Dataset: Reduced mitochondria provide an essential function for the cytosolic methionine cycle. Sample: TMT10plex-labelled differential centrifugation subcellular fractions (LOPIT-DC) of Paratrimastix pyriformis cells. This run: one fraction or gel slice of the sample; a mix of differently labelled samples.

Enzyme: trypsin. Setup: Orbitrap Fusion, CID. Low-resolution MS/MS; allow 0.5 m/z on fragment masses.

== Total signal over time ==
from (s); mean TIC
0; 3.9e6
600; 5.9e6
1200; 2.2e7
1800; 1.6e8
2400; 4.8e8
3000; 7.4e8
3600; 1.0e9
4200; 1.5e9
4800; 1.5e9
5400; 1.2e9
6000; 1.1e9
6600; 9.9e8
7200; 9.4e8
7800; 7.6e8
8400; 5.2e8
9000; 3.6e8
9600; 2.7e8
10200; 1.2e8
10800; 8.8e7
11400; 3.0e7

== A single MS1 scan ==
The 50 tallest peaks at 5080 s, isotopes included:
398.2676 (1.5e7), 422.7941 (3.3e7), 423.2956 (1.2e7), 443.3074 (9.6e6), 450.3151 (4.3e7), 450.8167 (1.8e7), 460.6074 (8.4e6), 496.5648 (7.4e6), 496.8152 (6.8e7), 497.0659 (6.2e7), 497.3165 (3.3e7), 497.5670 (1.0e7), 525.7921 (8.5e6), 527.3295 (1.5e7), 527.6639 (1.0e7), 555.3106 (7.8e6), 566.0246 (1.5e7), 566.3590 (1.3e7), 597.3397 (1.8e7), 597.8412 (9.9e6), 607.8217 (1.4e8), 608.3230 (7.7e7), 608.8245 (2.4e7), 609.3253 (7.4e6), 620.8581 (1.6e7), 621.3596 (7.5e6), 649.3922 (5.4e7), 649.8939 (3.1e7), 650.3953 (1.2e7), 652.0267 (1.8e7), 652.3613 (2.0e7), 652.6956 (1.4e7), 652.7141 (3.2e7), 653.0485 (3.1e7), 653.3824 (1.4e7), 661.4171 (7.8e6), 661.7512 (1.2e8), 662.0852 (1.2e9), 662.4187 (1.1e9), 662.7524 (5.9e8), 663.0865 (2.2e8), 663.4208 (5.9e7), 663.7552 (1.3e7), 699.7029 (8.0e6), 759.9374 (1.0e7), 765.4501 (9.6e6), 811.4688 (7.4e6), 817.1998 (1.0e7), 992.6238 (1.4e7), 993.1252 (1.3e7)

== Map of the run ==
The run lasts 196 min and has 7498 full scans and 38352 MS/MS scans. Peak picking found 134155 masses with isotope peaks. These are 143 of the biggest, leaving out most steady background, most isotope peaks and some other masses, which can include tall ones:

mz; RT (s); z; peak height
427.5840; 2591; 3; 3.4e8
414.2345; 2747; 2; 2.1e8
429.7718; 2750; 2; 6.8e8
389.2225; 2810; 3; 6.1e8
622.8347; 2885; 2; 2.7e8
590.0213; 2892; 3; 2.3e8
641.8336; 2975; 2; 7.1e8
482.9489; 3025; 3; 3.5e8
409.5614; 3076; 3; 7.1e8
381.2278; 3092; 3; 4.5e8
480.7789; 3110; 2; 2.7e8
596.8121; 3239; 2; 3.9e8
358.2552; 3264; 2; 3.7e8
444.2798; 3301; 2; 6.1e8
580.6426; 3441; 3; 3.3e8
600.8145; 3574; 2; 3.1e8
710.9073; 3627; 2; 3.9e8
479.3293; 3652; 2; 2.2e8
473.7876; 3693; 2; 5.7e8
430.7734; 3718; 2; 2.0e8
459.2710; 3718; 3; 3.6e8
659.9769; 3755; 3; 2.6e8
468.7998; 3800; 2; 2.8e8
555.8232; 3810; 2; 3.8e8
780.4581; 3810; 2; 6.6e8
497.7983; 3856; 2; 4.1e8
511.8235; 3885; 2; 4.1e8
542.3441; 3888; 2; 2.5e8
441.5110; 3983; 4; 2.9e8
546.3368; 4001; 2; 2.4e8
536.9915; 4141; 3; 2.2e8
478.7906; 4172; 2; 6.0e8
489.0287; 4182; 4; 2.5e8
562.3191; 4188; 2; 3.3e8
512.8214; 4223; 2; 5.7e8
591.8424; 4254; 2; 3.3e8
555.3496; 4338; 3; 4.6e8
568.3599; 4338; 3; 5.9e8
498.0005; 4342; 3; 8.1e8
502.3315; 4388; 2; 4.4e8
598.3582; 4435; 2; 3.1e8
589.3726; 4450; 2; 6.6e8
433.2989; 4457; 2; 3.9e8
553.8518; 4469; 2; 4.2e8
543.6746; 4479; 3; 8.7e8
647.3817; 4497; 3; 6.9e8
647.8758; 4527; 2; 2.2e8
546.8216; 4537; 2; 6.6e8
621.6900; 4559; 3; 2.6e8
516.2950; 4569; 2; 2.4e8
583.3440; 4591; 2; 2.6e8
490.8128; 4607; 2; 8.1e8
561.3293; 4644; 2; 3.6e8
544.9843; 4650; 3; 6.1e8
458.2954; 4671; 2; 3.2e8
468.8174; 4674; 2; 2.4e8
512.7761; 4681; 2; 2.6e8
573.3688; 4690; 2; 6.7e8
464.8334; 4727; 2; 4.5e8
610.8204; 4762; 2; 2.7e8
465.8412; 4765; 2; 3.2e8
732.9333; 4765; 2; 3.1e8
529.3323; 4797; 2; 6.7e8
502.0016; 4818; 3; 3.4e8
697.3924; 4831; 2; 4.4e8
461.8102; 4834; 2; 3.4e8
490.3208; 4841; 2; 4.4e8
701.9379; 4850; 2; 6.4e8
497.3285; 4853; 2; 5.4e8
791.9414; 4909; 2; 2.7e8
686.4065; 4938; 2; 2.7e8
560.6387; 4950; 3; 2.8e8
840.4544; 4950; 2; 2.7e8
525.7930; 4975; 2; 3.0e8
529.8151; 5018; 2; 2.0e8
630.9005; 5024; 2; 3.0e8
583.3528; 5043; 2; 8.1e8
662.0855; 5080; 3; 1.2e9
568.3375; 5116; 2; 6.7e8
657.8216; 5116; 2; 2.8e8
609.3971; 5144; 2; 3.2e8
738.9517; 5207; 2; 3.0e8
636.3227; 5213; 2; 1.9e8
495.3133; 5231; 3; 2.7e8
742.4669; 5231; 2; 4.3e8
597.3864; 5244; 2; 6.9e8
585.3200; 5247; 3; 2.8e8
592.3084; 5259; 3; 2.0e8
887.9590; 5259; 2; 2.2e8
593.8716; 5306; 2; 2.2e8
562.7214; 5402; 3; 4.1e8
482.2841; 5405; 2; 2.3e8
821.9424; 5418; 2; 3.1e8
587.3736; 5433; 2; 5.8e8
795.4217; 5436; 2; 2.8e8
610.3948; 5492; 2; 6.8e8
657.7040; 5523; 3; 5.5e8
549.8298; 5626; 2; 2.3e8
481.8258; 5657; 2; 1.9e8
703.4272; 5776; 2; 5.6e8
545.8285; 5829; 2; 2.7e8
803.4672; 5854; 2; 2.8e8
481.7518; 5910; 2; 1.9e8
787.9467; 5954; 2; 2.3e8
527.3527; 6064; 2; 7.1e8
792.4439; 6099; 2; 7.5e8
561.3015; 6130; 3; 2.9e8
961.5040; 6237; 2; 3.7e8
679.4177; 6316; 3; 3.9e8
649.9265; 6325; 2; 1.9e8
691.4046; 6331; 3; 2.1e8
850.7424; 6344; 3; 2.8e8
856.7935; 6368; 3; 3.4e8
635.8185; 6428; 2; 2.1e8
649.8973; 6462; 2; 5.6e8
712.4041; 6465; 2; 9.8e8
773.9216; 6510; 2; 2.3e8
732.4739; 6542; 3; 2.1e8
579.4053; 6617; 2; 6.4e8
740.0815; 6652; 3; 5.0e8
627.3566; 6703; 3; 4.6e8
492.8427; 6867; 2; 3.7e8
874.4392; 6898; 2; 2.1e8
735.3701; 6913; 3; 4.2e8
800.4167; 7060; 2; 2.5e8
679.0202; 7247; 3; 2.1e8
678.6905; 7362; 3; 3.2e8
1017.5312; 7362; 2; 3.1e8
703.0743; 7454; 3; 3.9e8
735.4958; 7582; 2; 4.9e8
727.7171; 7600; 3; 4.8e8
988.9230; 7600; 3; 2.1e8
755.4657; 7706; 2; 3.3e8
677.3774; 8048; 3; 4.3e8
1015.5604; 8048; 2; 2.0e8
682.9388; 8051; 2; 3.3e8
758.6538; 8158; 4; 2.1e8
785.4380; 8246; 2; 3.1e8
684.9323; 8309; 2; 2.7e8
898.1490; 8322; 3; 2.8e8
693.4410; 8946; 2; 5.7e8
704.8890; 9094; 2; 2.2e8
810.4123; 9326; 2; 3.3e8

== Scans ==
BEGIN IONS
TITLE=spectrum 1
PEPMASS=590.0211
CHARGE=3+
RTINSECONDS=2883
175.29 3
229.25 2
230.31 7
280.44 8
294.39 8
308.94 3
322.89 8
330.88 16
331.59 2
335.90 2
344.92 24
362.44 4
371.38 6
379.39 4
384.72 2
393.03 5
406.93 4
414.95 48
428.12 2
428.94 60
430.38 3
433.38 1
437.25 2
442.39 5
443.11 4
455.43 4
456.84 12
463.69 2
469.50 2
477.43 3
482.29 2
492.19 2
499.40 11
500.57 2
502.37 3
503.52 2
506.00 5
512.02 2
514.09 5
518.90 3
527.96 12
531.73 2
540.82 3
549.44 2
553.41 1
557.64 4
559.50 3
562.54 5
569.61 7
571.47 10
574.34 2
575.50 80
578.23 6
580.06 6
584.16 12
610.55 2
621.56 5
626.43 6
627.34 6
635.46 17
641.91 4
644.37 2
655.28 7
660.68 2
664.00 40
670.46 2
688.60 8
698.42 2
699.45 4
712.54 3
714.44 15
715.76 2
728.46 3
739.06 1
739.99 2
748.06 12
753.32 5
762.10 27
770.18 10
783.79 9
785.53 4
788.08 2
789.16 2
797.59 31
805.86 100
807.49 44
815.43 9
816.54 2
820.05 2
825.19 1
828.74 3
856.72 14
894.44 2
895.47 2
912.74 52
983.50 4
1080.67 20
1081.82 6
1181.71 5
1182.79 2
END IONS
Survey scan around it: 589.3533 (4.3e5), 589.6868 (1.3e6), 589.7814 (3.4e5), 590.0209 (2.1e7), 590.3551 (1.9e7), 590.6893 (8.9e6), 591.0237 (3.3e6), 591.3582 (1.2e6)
Assignments:
* 175.29 = y1 +R
* 442.39 = y4 +PVA
* 499.40 = y5 +G
* 714.44 = y7 +SQ
* 815.43 = y8 +T
* 912.74 = y9 +P
* 456.84 = y9++
* 983.50 = y10 +A
* 1080.67 = y11 +P
* 540.82 = y11++
* 1181.71 = y12 +T
* 294.39 = b1++ +[TMT6plex]-K[TMT6plex]
* 688.60 = b2 +T
* 344.92 = b2++
* 785.53 = b3 +P
* 856.72 = b4 +A
* 428.94 = b4++
* 527.96 = b6++ +PT
* 571.47 = b7++ +S
* 635.46 = b8++ +Q
* 664.00 = b9++ +G
* 712.54 = b10++ +P
* 762.10 = b11++ +V
* 797.59 = b12++ +A
* 229.25 = y2-NH3
* 559.50 = a1
* 584.16 = precursor-H2O+++
* 500.57 = y5 13C
* 816.54 = y8 13C
* 1081.82 = y11 13C
* 1182.79 = y12 13C
Peptide call: [TMT6plex]-K[TMT6plex]TPAPTSQGPVAR (0.99)
Protein: Uncharacterized protein (PAPYR_10869, A0ABQ8U4Z2)

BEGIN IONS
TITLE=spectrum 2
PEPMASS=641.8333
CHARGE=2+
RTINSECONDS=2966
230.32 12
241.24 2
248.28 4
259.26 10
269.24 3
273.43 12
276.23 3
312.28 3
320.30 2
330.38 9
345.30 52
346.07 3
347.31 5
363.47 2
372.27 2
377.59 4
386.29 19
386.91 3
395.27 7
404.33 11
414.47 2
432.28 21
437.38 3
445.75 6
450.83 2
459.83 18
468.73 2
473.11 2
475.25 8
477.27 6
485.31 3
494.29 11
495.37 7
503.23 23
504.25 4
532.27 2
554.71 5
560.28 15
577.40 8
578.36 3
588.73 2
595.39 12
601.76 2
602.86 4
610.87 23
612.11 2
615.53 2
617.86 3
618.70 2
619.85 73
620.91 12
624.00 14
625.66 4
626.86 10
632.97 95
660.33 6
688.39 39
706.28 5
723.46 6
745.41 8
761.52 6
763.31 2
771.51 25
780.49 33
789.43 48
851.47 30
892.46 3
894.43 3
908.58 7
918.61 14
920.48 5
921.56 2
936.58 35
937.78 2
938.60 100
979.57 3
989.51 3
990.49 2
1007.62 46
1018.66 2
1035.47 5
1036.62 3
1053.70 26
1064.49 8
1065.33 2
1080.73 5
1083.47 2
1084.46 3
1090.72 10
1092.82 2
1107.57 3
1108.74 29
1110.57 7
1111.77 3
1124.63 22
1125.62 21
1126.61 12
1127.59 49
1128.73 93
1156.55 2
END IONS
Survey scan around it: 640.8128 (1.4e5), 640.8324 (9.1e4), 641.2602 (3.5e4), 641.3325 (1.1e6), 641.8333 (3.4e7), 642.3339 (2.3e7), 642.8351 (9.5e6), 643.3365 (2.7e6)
Assignments:
* 276.23 = y2 +TR
* 347.31 = y3 +A
* 494.29 = y4 +F
* 595.39 = y5 +T
* 723.46 = y6 +Q
* 780.49 = y7 +G
* 851.47 = y8 +A
* 938.60 = y9 +S
* 345.30 = b1 +[TMT6plex]-D
* 432.28 = b2 +S
* 503.23 = b3 +A
* 560.28 = b4 +G
* 688.39 = b5 +Q
* 789.43 = b6 +T
* 936.58 = b7 +F
* 1007.62 = b8 +A
* 1108.74 = b9 +T
* 259.26 = y2-NH3
* 477.27 = y4-NH3
* 577.40 = y5-H2O
* 920.48 = y9-H2O
* 485.31 = b3-H2O
* 771.51 = b6-H2O
* 989.51 = b8-H2O
* 404.33 = a2
* 475.25 = a3
* 979.57 = a8
* 632.97 = precursor-H2O++
* 504.25 = b3 13C
Peptide call: [TMT6plex]-DSAGQTFATR (0.99)
Protein: 40S ribosomal protein S4 (PAPYR_1724, A0ABQ8UVP0)

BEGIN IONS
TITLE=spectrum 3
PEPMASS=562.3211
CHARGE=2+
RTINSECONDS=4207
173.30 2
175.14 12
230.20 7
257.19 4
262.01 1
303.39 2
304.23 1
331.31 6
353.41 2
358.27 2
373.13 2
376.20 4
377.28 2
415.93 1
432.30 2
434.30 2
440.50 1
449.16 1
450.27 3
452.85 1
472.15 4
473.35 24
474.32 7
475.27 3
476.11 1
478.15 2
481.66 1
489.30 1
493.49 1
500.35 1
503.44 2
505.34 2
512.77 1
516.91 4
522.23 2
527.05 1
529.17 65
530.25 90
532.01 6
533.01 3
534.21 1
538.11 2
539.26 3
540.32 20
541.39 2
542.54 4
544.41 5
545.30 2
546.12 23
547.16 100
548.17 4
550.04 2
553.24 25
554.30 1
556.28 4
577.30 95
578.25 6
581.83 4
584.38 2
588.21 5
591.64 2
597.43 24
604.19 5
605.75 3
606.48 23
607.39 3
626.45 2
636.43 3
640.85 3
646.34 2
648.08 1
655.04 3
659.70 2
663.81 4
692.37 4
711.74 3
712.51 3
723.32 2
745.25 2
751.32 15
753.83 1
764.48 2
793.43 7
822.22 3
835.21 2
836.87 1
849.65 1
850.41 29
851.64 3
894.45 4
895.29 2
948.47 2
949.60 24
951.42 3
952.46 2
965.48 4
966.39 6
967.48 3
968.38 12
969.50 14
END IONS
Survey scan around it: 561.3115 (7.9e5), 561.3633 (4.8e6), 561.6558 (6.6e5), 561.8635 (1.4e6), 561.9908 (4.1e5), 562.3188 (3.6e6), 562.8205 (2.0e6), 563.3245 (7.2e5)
Assignments:
* 175.14 = y1 +R
* 577.30 = y5
* 692.37 = y6 +D
* 793.43 = y7 +T
* 331.31 = b1 +[TMT6plex]-T
* 547.16 = b3 +TD
* 604.19 = b4 +G
* 751.32 = b5 +F
* 850.41 = b6 +V
* 949.60 = b7 +V
* 257.19 = y2-NH3
* 529.17 = b3-H2O
* 553.24 = precursor-H2O++
* 548.17 = b3 13C
* 578.25 = y5 13C
Peptide call: [TMT6plex]-TTDGFVVR (0.99)
Protein: Small ribosomal subunit protein eS1 (PAPYR_7899, A0ABQ9YMN6)

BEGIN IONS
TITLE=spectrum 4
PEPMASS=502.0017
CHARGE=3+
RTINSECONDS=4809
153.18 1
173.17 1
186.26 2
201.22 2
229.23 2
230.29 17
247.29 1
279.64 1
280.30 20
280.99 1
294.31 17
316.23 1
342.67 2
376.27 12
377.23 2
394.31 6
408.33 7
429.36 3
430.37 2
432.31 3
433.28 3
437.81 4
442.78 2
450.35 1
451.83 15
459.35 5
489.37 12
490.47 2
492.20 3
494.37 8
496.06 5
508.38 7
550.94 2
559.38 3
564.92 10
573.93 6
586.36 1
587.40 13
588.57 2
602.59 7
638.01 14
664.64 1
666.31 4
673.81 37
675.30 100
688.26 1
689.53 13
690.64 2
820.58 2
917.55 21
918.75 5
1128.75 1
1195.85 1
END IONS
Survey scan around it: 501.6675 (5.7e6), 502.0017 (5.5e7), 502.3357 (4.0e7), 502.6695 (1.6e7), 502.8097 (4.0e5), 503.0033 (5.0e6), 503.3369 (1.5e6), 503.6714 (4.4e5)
Assignments:
* 376.27 = y1 +K[TMT6plex]
* 489.37 = y2 +I
* 602.59 = y3 +L
* 689.53 = y4 +S
* 820.58 = y5 +M
* 917.55 = y6 +P
* 459.35 = y6++
* 587.40 = b1 +[TMT6plex]-K[TMT6plex]
* 294.31 = b1++
* 408.33 = b3++ +PM
* 451.83 = b4++ +S
* 508.38 = b5++ +L
* 1128.75 = b6 +I
* 564.92 = b6++
* 559.38 = a1
* 496.06 = precursor-H2O+++
* 377.23 = y1 13C
* 490.47 = y2 13C
* 588.57 = b1 13C
* 690.64 = y4 13C
Peptide call: [TMT6plex]-K[TMT6plex]PMSLIK[TMT6plex] (0.99)
Protein: 40S ribosomal protein S15-3 (PAPYR_5395, A0ABQ8UHZ8)

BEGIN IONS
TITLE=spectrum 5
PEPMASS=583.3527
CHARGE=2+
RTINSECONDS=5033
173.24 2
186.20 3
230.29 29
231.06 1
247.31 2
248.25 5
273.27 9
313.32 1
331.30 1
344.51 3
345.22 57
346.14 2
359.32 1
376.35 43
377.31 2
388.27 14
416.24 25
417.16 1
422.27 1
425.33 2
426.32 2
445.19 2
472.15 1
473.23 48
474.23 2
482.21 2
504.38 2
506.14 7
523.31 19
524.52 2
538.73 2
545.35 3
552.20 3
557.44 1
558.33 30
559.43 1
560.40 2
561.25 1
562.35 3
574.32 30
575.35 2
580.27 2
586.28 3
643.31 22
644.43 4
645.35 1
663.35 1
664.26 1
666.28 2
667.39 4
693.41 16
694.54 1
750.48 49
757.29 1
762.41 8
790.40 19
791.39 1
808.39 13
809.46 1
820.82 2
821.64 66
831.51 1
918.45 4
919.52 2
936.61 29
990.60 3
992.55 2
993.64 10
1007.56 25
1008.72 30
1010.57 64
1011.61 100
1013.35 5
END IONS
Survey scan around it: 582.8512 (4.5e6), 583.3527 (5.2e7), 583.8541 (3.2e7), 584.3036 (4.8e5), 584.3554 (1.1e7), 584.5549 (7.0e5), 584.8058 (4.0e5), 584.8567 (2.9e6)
Assignments:
* 376.35 = y1 +K[TMT6plex]
* 523.31 = y2 +F
* 580.27 = y3 +G
* 693.41 = y4 +L
* 750.48 = y5 +G
* 821.64 = y6 +A
* 345.22 = b1 +[TMT6plex]-D
* 416.24 = b2 +A
* 473.23 = b3 +G
* 586.28 = b4 +L
* 643.31 = b5 +G
* 790.40 = b6 +F
* 562.35 = y3-H2O
* 388.27 = a2
* 762.41 = a6
* 574.32 = precursor-H2O++
* 377.31 = y1 13C
* 417.16 = b2 13C
* 474.23 = b3 13C
* 644.43 = b5 13C
* 694.54 = y4 13C
* 791.39 = b6 13C
Peptide call: [TMT6plex]-DAGLGFK[TMT6plex] (0.99)
Protein: 40S ribosomal protein S11 (PAPYR_2802, A0ABQ8UUB4)

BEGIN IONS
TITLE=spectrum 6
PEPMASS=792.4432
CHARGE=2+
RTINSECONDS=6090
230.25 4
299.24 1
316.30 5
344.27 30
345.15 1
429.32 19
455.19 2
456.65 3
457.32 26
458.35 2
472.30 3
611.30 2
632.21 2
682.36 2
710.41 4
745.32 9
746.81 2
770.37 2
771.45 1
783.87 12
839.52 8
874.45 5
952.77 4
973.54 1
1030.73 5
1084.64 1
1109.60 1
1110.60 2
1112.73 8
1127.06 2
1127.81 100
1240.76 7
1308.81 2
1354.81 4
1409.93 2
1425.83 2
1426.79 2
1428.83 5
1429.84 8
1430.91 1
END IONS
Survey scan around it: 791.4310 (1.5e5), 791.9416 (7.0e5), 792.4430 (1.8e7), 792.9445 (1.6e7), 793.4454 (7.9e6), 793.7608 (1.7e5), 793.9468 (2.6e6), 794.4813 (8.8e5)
Assignments:
* 472.30 = y4
* 632.21 = y5 +C[Carbamidomethyl]
* 745.32 = y6 +L
* 874.45 = y7 +E
* 1030.73 = y9 +GV
* 1127.81 = y10 +P
* 1240.76 = y11 +I
* 344.27 = b1 +[TMT6plex]-N
* 457.32 = b2 +I
* 611.30 = b4 +PG
* 710.41 = b5 +V
* 839.52 = b6 +E
* 952.77 = b7 +L
* 1112.73 = b8 +C[Carbamidomethyl]
* 1308.81 = b10 +PV
* 455.19 = y4-NH3
* 1109.60 = y10-H2O
* 316.30 = a1
* 429.32 = a2
* 458.35 = b2 13C
Peptide call: [TMT6plex]-NIPGVELC[Carbamidomethyl]PVTR (0.99)
Protein: 60S ribosomal protein L4-B (PAPYR_3199, A0ABQ8UQ40)

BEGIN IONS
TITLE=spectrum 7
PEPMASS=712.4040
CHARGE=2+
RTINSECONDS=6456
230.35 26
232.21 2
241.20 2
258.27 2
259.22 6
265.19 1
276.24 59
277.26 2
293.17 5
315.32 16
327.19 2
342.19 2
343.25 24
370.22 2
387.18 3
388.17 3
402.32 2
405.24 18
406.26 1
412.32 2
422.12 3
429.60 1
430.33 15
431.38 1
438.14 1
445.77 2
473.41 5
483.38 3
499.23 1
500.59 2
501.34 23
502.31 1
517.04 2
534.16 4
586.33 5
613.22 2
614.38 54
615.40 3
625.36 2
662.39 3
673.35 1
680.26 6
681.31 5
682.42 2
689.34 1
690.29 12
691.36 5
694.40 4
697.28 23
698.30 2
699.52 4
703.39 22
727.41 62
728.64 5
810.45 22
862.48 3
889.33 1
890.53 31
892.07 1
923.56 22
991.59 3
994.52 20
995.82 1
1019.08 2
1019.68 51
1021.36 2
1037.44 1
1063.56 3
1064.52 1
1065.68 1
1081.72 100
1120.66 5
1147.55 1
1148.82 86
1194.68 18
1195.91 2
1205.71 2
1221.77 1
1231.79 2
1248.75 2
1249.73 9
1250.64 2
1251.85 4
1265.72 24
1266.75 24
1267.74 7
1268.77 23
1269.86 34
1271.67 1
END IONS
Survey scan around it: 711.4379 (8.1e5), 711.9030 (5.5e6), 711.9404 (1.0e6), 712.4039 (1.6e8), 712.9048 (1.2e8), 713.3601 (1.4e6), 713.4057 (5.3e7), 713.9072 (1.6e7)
Assignments:
* 276.24 = y2 +TR
* 405.24 = y3 +E
* 534.16 = y4 +E
* 697.28 = y5 +Y
* 810.45 = y6 +I
* 923.56 = y7 +L
* 994.52 = y8 +A
* 1081.72 = y9 +S
* 343.25 = b1 +[TMT6plex]-I
* 430.33 = b2 +S
* 501.34 = b3 +A
* 614.38 = b4 +L
* 727.41 = b5 +I
* 890.53 = b6 +Y
* 1019.68 = b7 +E
* 1148.82 = b8 +E
* 1249.73 = b9 +T
* 259.22 = y2-NH3
* 387.18 = y3-H2O
* 680.26 = y5-NH3
* 1063.56 = y9-H2O
* 483.38 = b3-H2O
* 1231.79 = b9-H2O
* 315.32 = a1
* 473.41 = a3
* 699.52 = a5
* 991.59 = a7
* 1120.66 = a8
* 703.39 = precursor-H2O++
* 406.26 = y3 13C
* 431.38 = b2 13C
* 502.31 = b3 13C
* 615.40 = b4 13C
* 698.30 = y5 13C
* 1250.64 = b9 13C
Peptide call: [TMT6plex]-ISALIYEETR (0.99)
Protein: Histone H4 (PAPYR_1215, A0ABQ8UHJ3)

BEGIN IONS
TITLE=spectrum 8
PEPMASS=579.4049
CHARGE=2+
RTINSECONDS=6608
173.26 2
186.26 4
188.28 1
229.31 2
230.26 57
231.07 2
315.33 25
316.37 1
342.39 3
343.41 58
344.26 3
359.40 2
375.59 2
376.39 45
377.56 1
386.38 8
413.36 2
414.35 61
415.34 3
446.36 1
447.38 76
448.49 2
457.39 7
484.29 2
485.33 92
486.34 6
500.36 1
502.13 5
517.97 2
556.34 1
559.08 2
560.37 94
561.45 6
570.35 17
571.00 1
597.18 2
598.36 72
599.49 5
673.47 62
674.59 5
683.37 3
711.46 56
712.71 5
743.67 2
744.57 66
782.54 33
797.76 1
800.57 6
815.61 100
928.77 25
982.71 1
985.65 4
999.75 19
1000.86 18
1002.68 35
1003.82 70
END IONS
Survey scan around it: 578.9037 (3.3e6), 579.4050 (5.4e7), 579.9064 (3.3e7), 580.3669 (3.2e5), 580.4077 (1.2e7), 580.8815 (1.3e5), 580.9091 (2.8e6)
Assignments:
* 376.39 = y1 +K[TMT6plex]
* 447.38 = y2 +A
* 560.37 = y3 +L
* 673.47 = y4 +I
* 744.57 = y5 +A
* 815.61 = y6 +A
* 343.41 = b1 +[TMT6plex]-L
* 414.35 = b2 +A
* 485.33 = b3 +A
* 598.36 = b4 +I
* 711.46 = b5 +L
* 782.54 = b6 +A
* 315.33 = a1
* 386.38 = a2
* 457.39 = a3
* 570.35 = precursor-H2O++
* 377.56 = y1 13C
* 415.34 = b2 13C
* 448.49 = y2 13C
* 486.34 = b3 13C
* 561.45 = y3 13C
* 599.49 = b4 13C
* 674.59 = y4 13C
Peptide call: [TMT6plex]-LAAILAK[TMT6plex] (0.50); else [TMT6plex]-LAALLAK[TMT6plex] (0.50)
The sequence fits with Ile and with Leu.
Protein: Narbonolide/10-deoxymethynolide synthase PikA1 (PAPYR_8948, A0ABQ8U9J5)

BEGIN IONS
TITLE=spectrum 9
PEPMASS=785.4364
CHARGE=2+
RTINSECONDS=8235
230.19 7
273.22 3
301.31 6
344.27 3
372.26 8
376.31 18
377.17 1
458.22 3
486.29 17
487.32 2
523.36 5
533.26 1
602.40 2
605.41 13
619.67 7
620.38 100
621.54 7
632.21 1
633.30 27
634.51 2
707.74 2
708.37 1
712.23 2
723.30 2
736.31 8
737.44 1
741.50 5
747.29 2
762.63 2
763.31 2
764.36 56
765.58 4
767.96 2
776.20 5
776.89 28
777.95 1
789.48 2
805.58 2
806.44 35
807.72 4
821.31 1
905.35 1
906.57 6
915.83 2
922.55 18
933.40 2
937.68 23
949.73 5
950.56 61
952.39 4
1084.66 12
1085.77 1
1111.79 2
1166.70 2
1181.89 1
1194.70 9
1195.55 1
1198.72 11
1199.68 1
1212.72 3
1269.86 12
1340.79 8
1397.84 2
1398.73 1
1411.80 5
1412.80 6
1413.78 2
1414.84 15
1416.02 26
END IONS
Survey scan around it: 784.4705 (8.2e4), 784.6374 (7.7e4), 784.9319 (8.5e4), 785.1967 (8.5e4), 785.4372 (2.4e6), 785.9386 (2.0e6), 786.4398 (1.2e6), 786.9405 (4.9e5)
Assignments:
* 376.31 = y1 +K[TMT6plex]
* 523.36 = y2 +F
* 620.38 = y3 +P
* 806.44 = y4 +W
* 937.68 = y5 +M
* 1084.66 = y6 +F
* 1198.72 = y7 +N
* 1269.86 = y8 +A
* 301.31 = b1 +[TMT6plex]-A
* 372.26 = b2 +A
* 486.29 = b3 +N
* 633.30 = b4 +F
* 764.36 = b5 +M
* 950.56 = b6 +W
* 1194.70 = b8 +PF
* 602.40 = y3-H2O
* 789.48 = y4-NH3
* 273.22 = a1
* 344.27 = a2
* 458.22 = a3
* 605.41 = a4
* 736.31 = a5
* 922.55 = a6
* 377.17 = y1 13C
* 487.32 = b3 13C
* 621.54 = y3 13C
* 1085.77 = y6 13C
* 1195.55 = b8 13C
* 1199.68 = y7 13C
Peptide call: [TMT6plex]-AANFMWPFK[TMT6plex] (0.99)
Protein: Multisubstrate pseudouridine synthase 7 (PAPYR_1242, A0ABQ8USG0)

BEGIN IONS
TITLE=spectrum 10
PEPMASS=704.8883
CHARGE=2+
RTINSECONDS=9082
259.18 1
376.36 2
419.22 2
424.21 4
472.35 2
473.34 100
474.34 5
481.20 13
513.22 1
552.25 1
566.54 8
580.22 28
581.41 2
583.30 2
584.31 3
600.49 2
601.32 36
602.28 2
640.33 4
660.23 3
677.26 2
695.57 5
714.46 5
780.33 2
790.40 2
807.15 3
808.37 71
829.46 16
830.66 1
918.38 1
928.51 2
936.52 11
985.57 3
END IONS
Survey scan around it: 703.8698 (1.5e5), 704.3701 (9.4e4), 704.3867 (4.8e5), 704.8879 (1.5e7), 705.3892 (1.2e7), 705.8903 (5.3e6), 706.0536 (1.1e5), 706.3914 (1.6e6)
Assignments:
* 376.36 = y1 +K[TMT6plex]
* 473.34 = y2 +P
* 601.32 = y3 +Q
* 714.46 = y4 +I
* 829.46 = y5 +D
* 985.57 = y7 +GV
* 566.54 = y8++ +F
* 640.33 = y9++ +F
* 424.21 = b3 +[Acetyl]-SFF
* 481.20 = b4 +G
* 580.22 = b5 +V
* 808.37 = b7 +DI
* 936.52 = b8 +Q
* 584.31 = y3-NH3
* 677.26 = b6-H2O
* 790.40 = b7-H2O
* 918.38 = b8-H2O
* 780.33 = a7
* 474.34 = y2 13C
* 581.41 = b5 13C
* 602.28 = y3 13C
* 830.66 = y5 13C
Peptide call: [Acetyl]-SFFGVDIQPK[TMT6plex] (0.99)
Protein: C2H2-type domain-containing protein (PAPYR_4384, A0ABQ8UMF1)

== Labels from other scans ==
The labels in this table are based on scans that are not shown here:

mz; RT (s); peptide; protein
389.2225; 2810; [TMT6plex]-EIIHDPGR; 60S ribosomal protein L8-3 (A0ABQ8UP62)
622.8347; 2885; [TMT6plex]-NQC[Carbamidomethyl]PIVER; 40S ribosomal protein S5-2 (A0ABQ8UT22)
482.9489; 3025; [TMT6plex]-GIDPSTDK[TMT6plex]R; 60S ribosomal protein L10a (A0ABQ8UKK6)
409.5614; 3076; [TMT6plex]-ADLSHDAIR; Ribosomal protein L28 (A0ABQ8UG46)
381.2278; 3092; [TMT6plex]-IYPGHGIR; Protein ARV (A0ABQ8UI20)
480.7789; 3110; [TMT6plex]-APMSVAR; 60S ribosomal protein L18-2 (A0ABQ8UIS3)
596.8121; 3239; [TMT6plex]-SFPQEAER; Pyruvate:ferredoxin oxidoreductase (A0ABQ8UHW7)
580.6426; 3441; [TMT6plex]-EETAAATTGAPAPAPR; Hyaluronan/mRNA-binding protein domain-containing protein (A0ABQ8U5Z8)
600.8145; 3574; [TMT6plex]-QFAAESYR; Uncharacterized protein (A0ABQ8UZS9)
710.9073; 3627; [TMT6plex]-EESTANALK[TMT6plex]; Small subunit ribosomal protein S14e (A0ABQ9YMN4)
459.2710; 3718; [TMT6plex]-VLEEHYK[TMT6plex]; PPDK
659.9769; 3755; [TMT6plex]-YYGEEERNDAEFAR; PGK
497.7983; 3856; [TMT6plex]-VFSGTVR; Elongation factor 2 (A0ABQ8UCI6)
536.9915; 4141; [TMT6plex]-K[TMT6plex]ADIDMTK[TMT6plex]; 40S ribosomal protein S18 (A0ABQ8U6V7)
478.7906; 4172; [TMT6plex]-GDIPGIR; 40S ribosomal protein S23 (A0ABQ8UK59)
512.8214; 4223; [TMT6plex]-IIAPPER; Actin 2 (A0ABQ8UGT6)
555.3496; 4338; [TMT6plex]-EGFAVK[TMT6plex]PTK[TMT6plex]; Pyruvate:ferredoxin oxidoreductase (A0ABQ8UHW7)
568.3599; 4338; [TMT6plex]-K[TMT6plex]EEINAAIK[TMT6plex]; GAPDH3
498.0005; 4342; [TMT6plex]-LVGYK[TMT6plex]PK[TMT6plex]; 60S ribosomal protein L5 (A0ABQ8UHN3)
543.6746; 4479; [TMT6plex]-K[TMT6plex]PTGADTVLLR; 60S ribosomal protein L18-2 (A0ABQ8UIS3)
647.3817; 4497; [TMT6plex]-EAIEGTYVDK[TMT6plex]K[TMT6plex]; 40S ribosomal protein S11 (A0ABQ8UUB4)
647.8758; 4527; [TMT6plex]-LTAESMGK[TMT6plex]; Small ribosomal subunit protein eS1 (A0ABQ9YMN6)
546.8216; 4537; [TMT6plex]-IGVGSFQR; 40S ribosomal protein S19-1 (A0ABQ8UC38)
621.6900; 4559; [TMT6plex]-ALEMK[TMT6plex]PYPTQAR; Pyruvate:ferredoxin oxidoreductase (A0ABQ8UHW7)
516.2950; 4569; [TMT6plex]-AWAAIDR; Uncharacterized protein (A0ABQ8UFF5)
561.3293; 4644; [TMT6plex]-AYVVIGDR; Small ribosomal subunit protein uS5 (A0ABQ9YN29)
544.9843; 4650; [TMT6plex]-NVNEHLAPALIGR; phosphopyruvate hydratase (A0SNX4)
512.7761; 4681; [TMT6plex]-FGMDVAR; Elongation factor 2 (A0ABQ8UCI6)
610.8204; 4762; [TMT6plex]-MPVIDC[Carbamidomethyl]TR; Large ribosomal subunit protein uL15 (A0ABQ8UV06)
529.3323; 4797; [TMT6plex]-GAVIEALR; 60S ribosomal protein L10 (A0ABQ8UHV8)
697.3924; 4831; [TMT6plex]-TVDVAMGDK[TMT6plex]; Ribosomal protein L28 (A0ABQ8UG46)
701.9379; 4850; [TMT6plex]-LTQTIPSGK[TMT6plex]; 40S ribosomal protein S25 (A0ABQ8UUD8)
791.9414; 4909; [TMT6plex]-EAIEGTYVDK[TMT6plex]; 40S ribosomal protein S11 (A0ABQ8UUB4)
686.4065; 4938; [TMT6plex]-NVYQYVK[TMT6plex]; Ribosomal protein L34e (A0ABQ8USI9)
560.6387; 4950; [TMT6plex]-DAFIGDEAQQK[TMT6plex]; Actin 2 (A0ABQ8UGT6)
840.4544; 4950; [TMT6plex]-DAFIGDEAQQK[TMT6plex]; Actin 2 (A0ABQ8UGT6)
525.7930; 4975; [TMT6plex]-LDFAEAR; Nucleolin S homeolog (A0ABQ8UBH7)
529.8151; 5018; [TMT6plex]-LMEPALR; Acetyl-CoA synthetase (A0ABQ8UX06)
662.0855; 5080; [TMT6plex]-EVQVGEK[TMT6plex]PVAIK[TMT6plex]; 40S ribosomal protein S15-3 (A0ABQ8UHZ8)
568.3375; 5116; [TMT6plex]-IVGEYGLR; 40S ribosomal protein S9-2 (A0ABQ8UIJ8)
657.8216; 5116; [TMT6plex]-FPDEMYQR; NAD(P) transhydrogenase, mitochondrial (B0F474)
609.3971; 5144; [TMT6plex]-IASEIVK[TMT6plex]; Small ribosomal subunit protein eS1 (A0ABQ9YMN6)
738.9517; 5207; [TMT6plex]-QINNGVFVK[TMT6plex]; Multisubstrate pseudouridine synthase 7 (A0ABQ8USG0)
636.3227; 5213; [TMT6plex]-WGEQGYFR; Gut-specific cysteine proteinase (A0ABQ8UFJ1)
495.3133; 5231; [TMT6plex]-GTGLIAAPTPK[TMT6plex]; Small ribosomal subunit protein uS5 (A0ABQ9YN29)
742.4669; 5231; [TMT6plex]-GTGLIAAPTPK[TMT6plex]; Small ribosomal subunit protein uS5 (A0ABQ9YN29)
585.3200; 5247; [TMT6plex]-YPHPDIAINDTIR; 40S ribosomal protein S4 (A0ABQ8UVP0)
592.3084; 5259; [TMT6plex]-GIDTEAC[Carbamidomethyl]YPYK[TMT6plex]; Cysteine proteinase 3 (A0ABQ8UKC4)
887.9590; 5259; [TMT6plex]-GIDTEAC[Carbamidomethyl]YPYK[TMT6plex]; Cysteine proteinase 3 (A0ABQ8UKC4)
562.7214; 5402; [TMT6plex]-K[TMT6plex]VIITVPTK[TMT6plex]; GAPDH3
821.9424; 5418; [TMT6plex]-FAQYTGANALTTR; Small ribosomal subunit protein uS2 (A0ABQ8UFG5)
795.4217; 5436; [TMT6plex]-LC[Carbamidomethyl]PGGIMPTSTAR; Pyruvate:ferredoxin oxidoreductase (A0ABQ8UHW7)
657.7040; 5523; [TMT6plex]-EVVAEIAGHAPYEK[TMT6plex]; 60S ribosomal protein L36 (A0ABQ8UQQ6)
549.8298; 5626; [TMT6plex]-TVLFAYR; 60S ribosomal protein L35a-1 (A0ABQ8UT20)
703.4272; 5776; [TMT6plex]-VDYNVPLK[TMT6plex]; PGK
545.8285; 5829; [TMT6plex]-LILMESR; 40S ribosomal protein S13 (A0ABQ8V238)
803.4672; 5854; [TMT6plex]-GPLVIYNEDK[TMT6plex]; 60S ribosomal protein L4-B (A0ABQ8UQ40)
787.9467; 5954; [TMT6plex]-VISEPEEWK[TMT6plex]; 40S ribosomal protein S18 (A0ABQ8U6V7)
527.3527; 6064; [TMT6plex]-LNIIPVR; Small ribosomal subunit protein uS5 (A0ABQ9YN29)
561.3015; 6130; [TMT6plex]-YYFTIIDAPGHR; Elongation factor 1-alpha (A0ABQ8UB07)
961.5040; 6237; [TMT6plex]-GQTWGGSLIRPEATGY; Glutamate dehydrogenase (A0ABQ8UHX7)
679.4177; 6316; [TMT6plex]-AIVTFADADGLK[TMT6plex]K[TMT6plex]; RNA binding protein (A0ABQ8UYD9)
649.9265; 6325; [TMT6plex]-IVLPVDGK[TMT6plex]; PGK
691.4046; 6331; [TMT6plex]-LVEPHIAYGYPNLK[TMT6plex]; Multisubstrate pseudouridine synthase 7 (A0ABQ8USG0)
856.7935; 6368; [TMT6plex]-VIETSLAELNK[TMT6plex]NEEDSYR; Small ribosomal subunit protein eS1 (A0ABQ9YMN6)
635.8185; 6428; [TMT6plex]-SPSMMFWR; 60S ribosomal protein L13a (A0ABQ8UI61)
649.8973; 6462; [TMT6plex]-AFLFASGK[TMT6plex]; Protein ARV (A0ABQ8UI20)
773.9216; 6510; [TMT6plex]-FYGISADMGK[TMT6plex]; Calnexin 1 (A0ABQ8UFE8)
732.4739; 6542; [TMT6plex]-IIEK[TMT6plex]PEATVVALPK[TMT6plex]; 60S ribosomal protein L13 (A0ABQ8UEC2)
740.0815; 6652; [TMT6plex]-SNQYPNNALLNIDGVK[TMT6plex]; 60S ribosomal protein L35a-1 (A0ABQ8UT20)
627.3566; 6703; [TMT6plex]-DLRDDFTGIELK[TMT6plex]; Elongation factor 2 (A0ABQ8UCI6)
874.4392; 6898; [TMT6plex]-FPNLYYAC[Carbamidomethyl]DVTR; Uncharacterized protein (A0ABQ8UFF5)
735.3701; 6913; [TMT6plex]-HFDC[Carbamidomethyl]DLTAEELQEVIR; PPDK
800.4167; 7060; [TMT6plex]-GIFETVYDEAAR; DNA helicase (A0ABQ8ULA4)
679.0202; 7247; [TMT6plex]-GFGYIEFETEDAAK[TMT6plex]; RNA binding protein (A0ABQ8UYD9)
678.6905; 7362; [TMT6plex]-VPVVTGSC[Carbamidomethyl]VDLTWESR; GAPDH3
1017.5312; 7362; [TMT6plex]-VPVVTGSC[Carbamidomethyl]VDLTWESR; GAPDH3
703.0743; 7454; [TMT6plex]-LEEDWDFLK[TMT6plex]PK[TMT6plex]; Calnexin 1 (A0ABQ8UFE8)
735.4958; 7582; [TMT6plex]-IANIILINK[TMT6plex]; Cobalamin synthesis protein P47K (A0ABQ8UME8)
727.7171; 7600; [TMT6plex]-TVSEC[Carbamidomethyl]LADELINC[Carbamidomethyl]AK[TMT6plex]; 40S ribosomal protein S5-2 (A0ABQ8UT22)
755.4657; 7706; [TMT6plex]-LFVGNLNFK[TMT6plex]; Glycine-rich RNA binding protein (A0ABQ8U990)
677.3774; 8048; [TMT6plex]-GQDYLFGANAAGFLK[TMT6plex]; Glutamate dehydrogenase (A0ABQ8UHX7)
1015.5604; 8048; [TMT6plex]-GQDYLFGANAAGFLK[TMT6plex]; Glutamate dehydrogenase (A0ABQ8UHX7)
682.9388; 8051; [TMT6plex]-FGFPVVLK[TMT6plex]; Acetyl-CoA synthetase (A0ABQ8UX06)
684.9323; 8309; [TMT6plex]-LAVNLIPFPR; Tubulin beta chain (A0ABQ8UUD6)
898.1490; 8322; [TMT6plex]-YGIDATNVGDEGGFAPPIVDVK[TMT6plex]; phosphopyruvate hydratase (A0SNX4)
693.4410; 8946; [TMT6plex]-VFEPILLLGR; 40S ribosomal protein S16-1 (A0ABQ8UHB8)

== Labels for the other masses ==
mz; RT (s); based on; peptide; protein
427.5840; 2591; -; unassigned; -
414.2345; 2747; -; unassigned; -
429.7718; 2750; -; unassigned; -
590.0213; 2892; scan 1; [TMT6plex]-K[TMT6plex]TPAPTSQGPVAR; Uncharacterized protein (A0ABQ8U4Z2)
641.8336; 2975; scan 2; [TMT6plex]-DSAGQTFATR; 40S ribosomal protein S4 (A0ABQ8UVP0)
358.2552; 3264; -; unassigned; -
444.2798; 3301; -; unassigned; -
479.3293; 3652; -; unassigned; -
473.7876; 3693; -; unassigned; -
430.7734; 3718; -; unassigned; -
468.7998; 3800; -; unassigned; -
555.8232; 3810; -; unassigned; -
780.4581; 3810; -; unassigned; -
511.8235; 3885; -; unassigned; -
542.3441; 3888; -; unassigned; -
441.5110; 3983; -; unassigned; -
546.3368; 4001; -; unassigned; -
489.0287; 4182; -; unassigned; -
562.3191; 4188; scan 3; [TMT6plex]-TTDGFVVR; Small ribosomal subunit protein eS1 (A0ABQ9YMN6)
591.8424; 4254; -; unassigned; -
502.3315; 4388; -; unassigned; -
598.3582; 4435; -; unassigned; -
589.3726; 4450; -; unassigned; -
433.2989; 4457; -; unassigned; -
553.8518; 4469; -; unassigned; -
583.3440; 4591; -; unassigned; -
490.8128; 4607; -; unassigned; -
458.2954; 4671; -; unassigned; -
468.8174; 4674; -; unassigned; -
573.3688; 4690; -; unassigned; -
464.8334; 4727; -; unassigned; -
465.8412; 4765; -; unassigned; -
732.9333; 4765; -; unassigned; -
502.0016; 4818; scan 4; [TMT6plex]-K[TMT6plex]PMSLIK[TMT6plex]; 40S ribosomal protein S15-3 (A0ABQ8UHZ8)
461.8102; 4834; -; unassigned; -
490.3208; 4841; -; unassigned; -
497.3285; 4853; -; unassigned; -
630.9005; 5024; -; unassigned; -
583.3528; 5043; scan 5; [TMT6plex]-DAGLGFK[TMT6plex]; 40S ribosomal protein S11 (A0ABQ8UUB4)
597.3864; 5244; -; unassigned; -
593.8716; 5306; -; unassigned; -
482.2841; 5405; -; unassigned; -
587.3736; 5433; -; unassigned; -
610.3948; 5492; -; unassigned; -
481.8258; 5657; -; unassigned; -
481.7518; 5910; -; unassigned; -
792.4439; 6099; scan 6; [TMT6plex]-NIPGVELC[Carbamidomethyl]PVTR; 60S ribosomal protein L4-B (A0ABQ8UQ40)
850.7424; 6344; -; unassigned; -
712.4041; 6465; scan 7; [TMT6plex]-ISALIYEETR; Histone H4 (A0ABQ8UHJ3)
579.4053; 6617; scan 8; [TMT6plex]-LAAILAK[TMT6plex] (I or L uncertain); Narbonolide/10-deoxymethynolide synthase PikA1 (A0ABQ8U9J5)
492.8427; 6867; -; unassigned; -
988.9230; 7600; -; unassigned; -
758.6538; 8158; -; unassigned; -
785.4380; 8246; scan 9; [TMT6plex]-AANFMWPFK[TMT6plex]; Multisubstrate pseudouridine synthase 7 (A0ABQ8USG0)
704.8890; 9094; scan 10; [Acetyl]-SFFGVDIQPK[TMT6plex]; C2H2-type domain-containing protein (A0ABQ8UMF1)
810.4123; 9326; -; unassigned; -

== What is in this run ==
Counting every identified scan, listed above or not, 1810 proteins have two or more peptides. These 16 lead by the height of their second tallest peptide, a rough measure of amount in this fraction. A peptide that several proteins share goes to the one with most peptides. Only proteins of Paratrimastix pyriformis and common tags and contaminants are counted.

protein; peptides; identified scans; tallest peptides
40S ribosomal protein S11 (PAPYR_2802, A0ABQ8UUB4); 8; 11; 8.1e8 6.9e8 2.7e8
Actin 2 (PAPYR_5869, A0ABQ8UGT6); 17; 27; 6.2e8 5.7e8 2.8e8
40S ribosomal protein S5-2 (PAPYR_2054, A0ABQ8UT22); 17; 26; 7.0e8 4.8e8 2.7e8
Protein ARV (PAPYR_5407, A0ABQ8UI20); 9; 10; 5.6e8 4.5e8 2.2e7
Ribosomal protein L28 (PAPYR_7201, A0ABQ8UG46); 10; 21; 7.1e8 4.4e8 5.4e7
Small ribosomal subunit protein uS5 (PAPYR_3438, A0ABQ9YN29); 23; 25; 7.1e8 4.3e8 3.6e8
Elongation factor 2 (PAPYR_8680, A0ABQ8UCI6); 47; 58; 4.6e8 4.1e8 2.6e8
Glyceraldehyde-3-phosphate dehydrogenase (GAPDH3, A0SNX1); 35; 45; 5.9e8 4.1e8 3.2e8
Pyruvate:ferredoxin oxidoreductase (PAPYR_5359, A0ABQ8UHW7); 66; 91; 4.6e8 3.9e8 2.8e8
RNA binding protein (PAPYR_1901, A0ABQ8UYD9); 19; 30; 4.3e8 3.9e8 2.1e8
Glutamate dehydrogenase (PAPYR_6291, A0ABQ8UHX7); 56; 83; 4.3e8 3.7e8 1.3e8
Pyruvate, phosphate dikinase (PPDK, A0SNX6); 69; 97; 4.2e8 3.6e8 4.6e7
40S ribosomal protein S15-3 (PAPYR_5395, A0ABQ8UHZ8); 7; 30; 1.2e9 3.4e8 5.2e7
Small ribosomal subunit protein eS1 (PAPYR_7899, A0ABQ9YMN6); 21; 25; 3.4e8 3.3e8 3.2e8
Multisubstrate pseudouridine synthase 7 (PAPYR_1242, A0ABQ8USG0); 14; 21; 3.1e8 3.0e8 2.1e8
60S ribosomal protein L4-B (PAPYR_3199, A0ABQ8UQ40); 18; 21; 7.5e8 2.8e8 1.3e8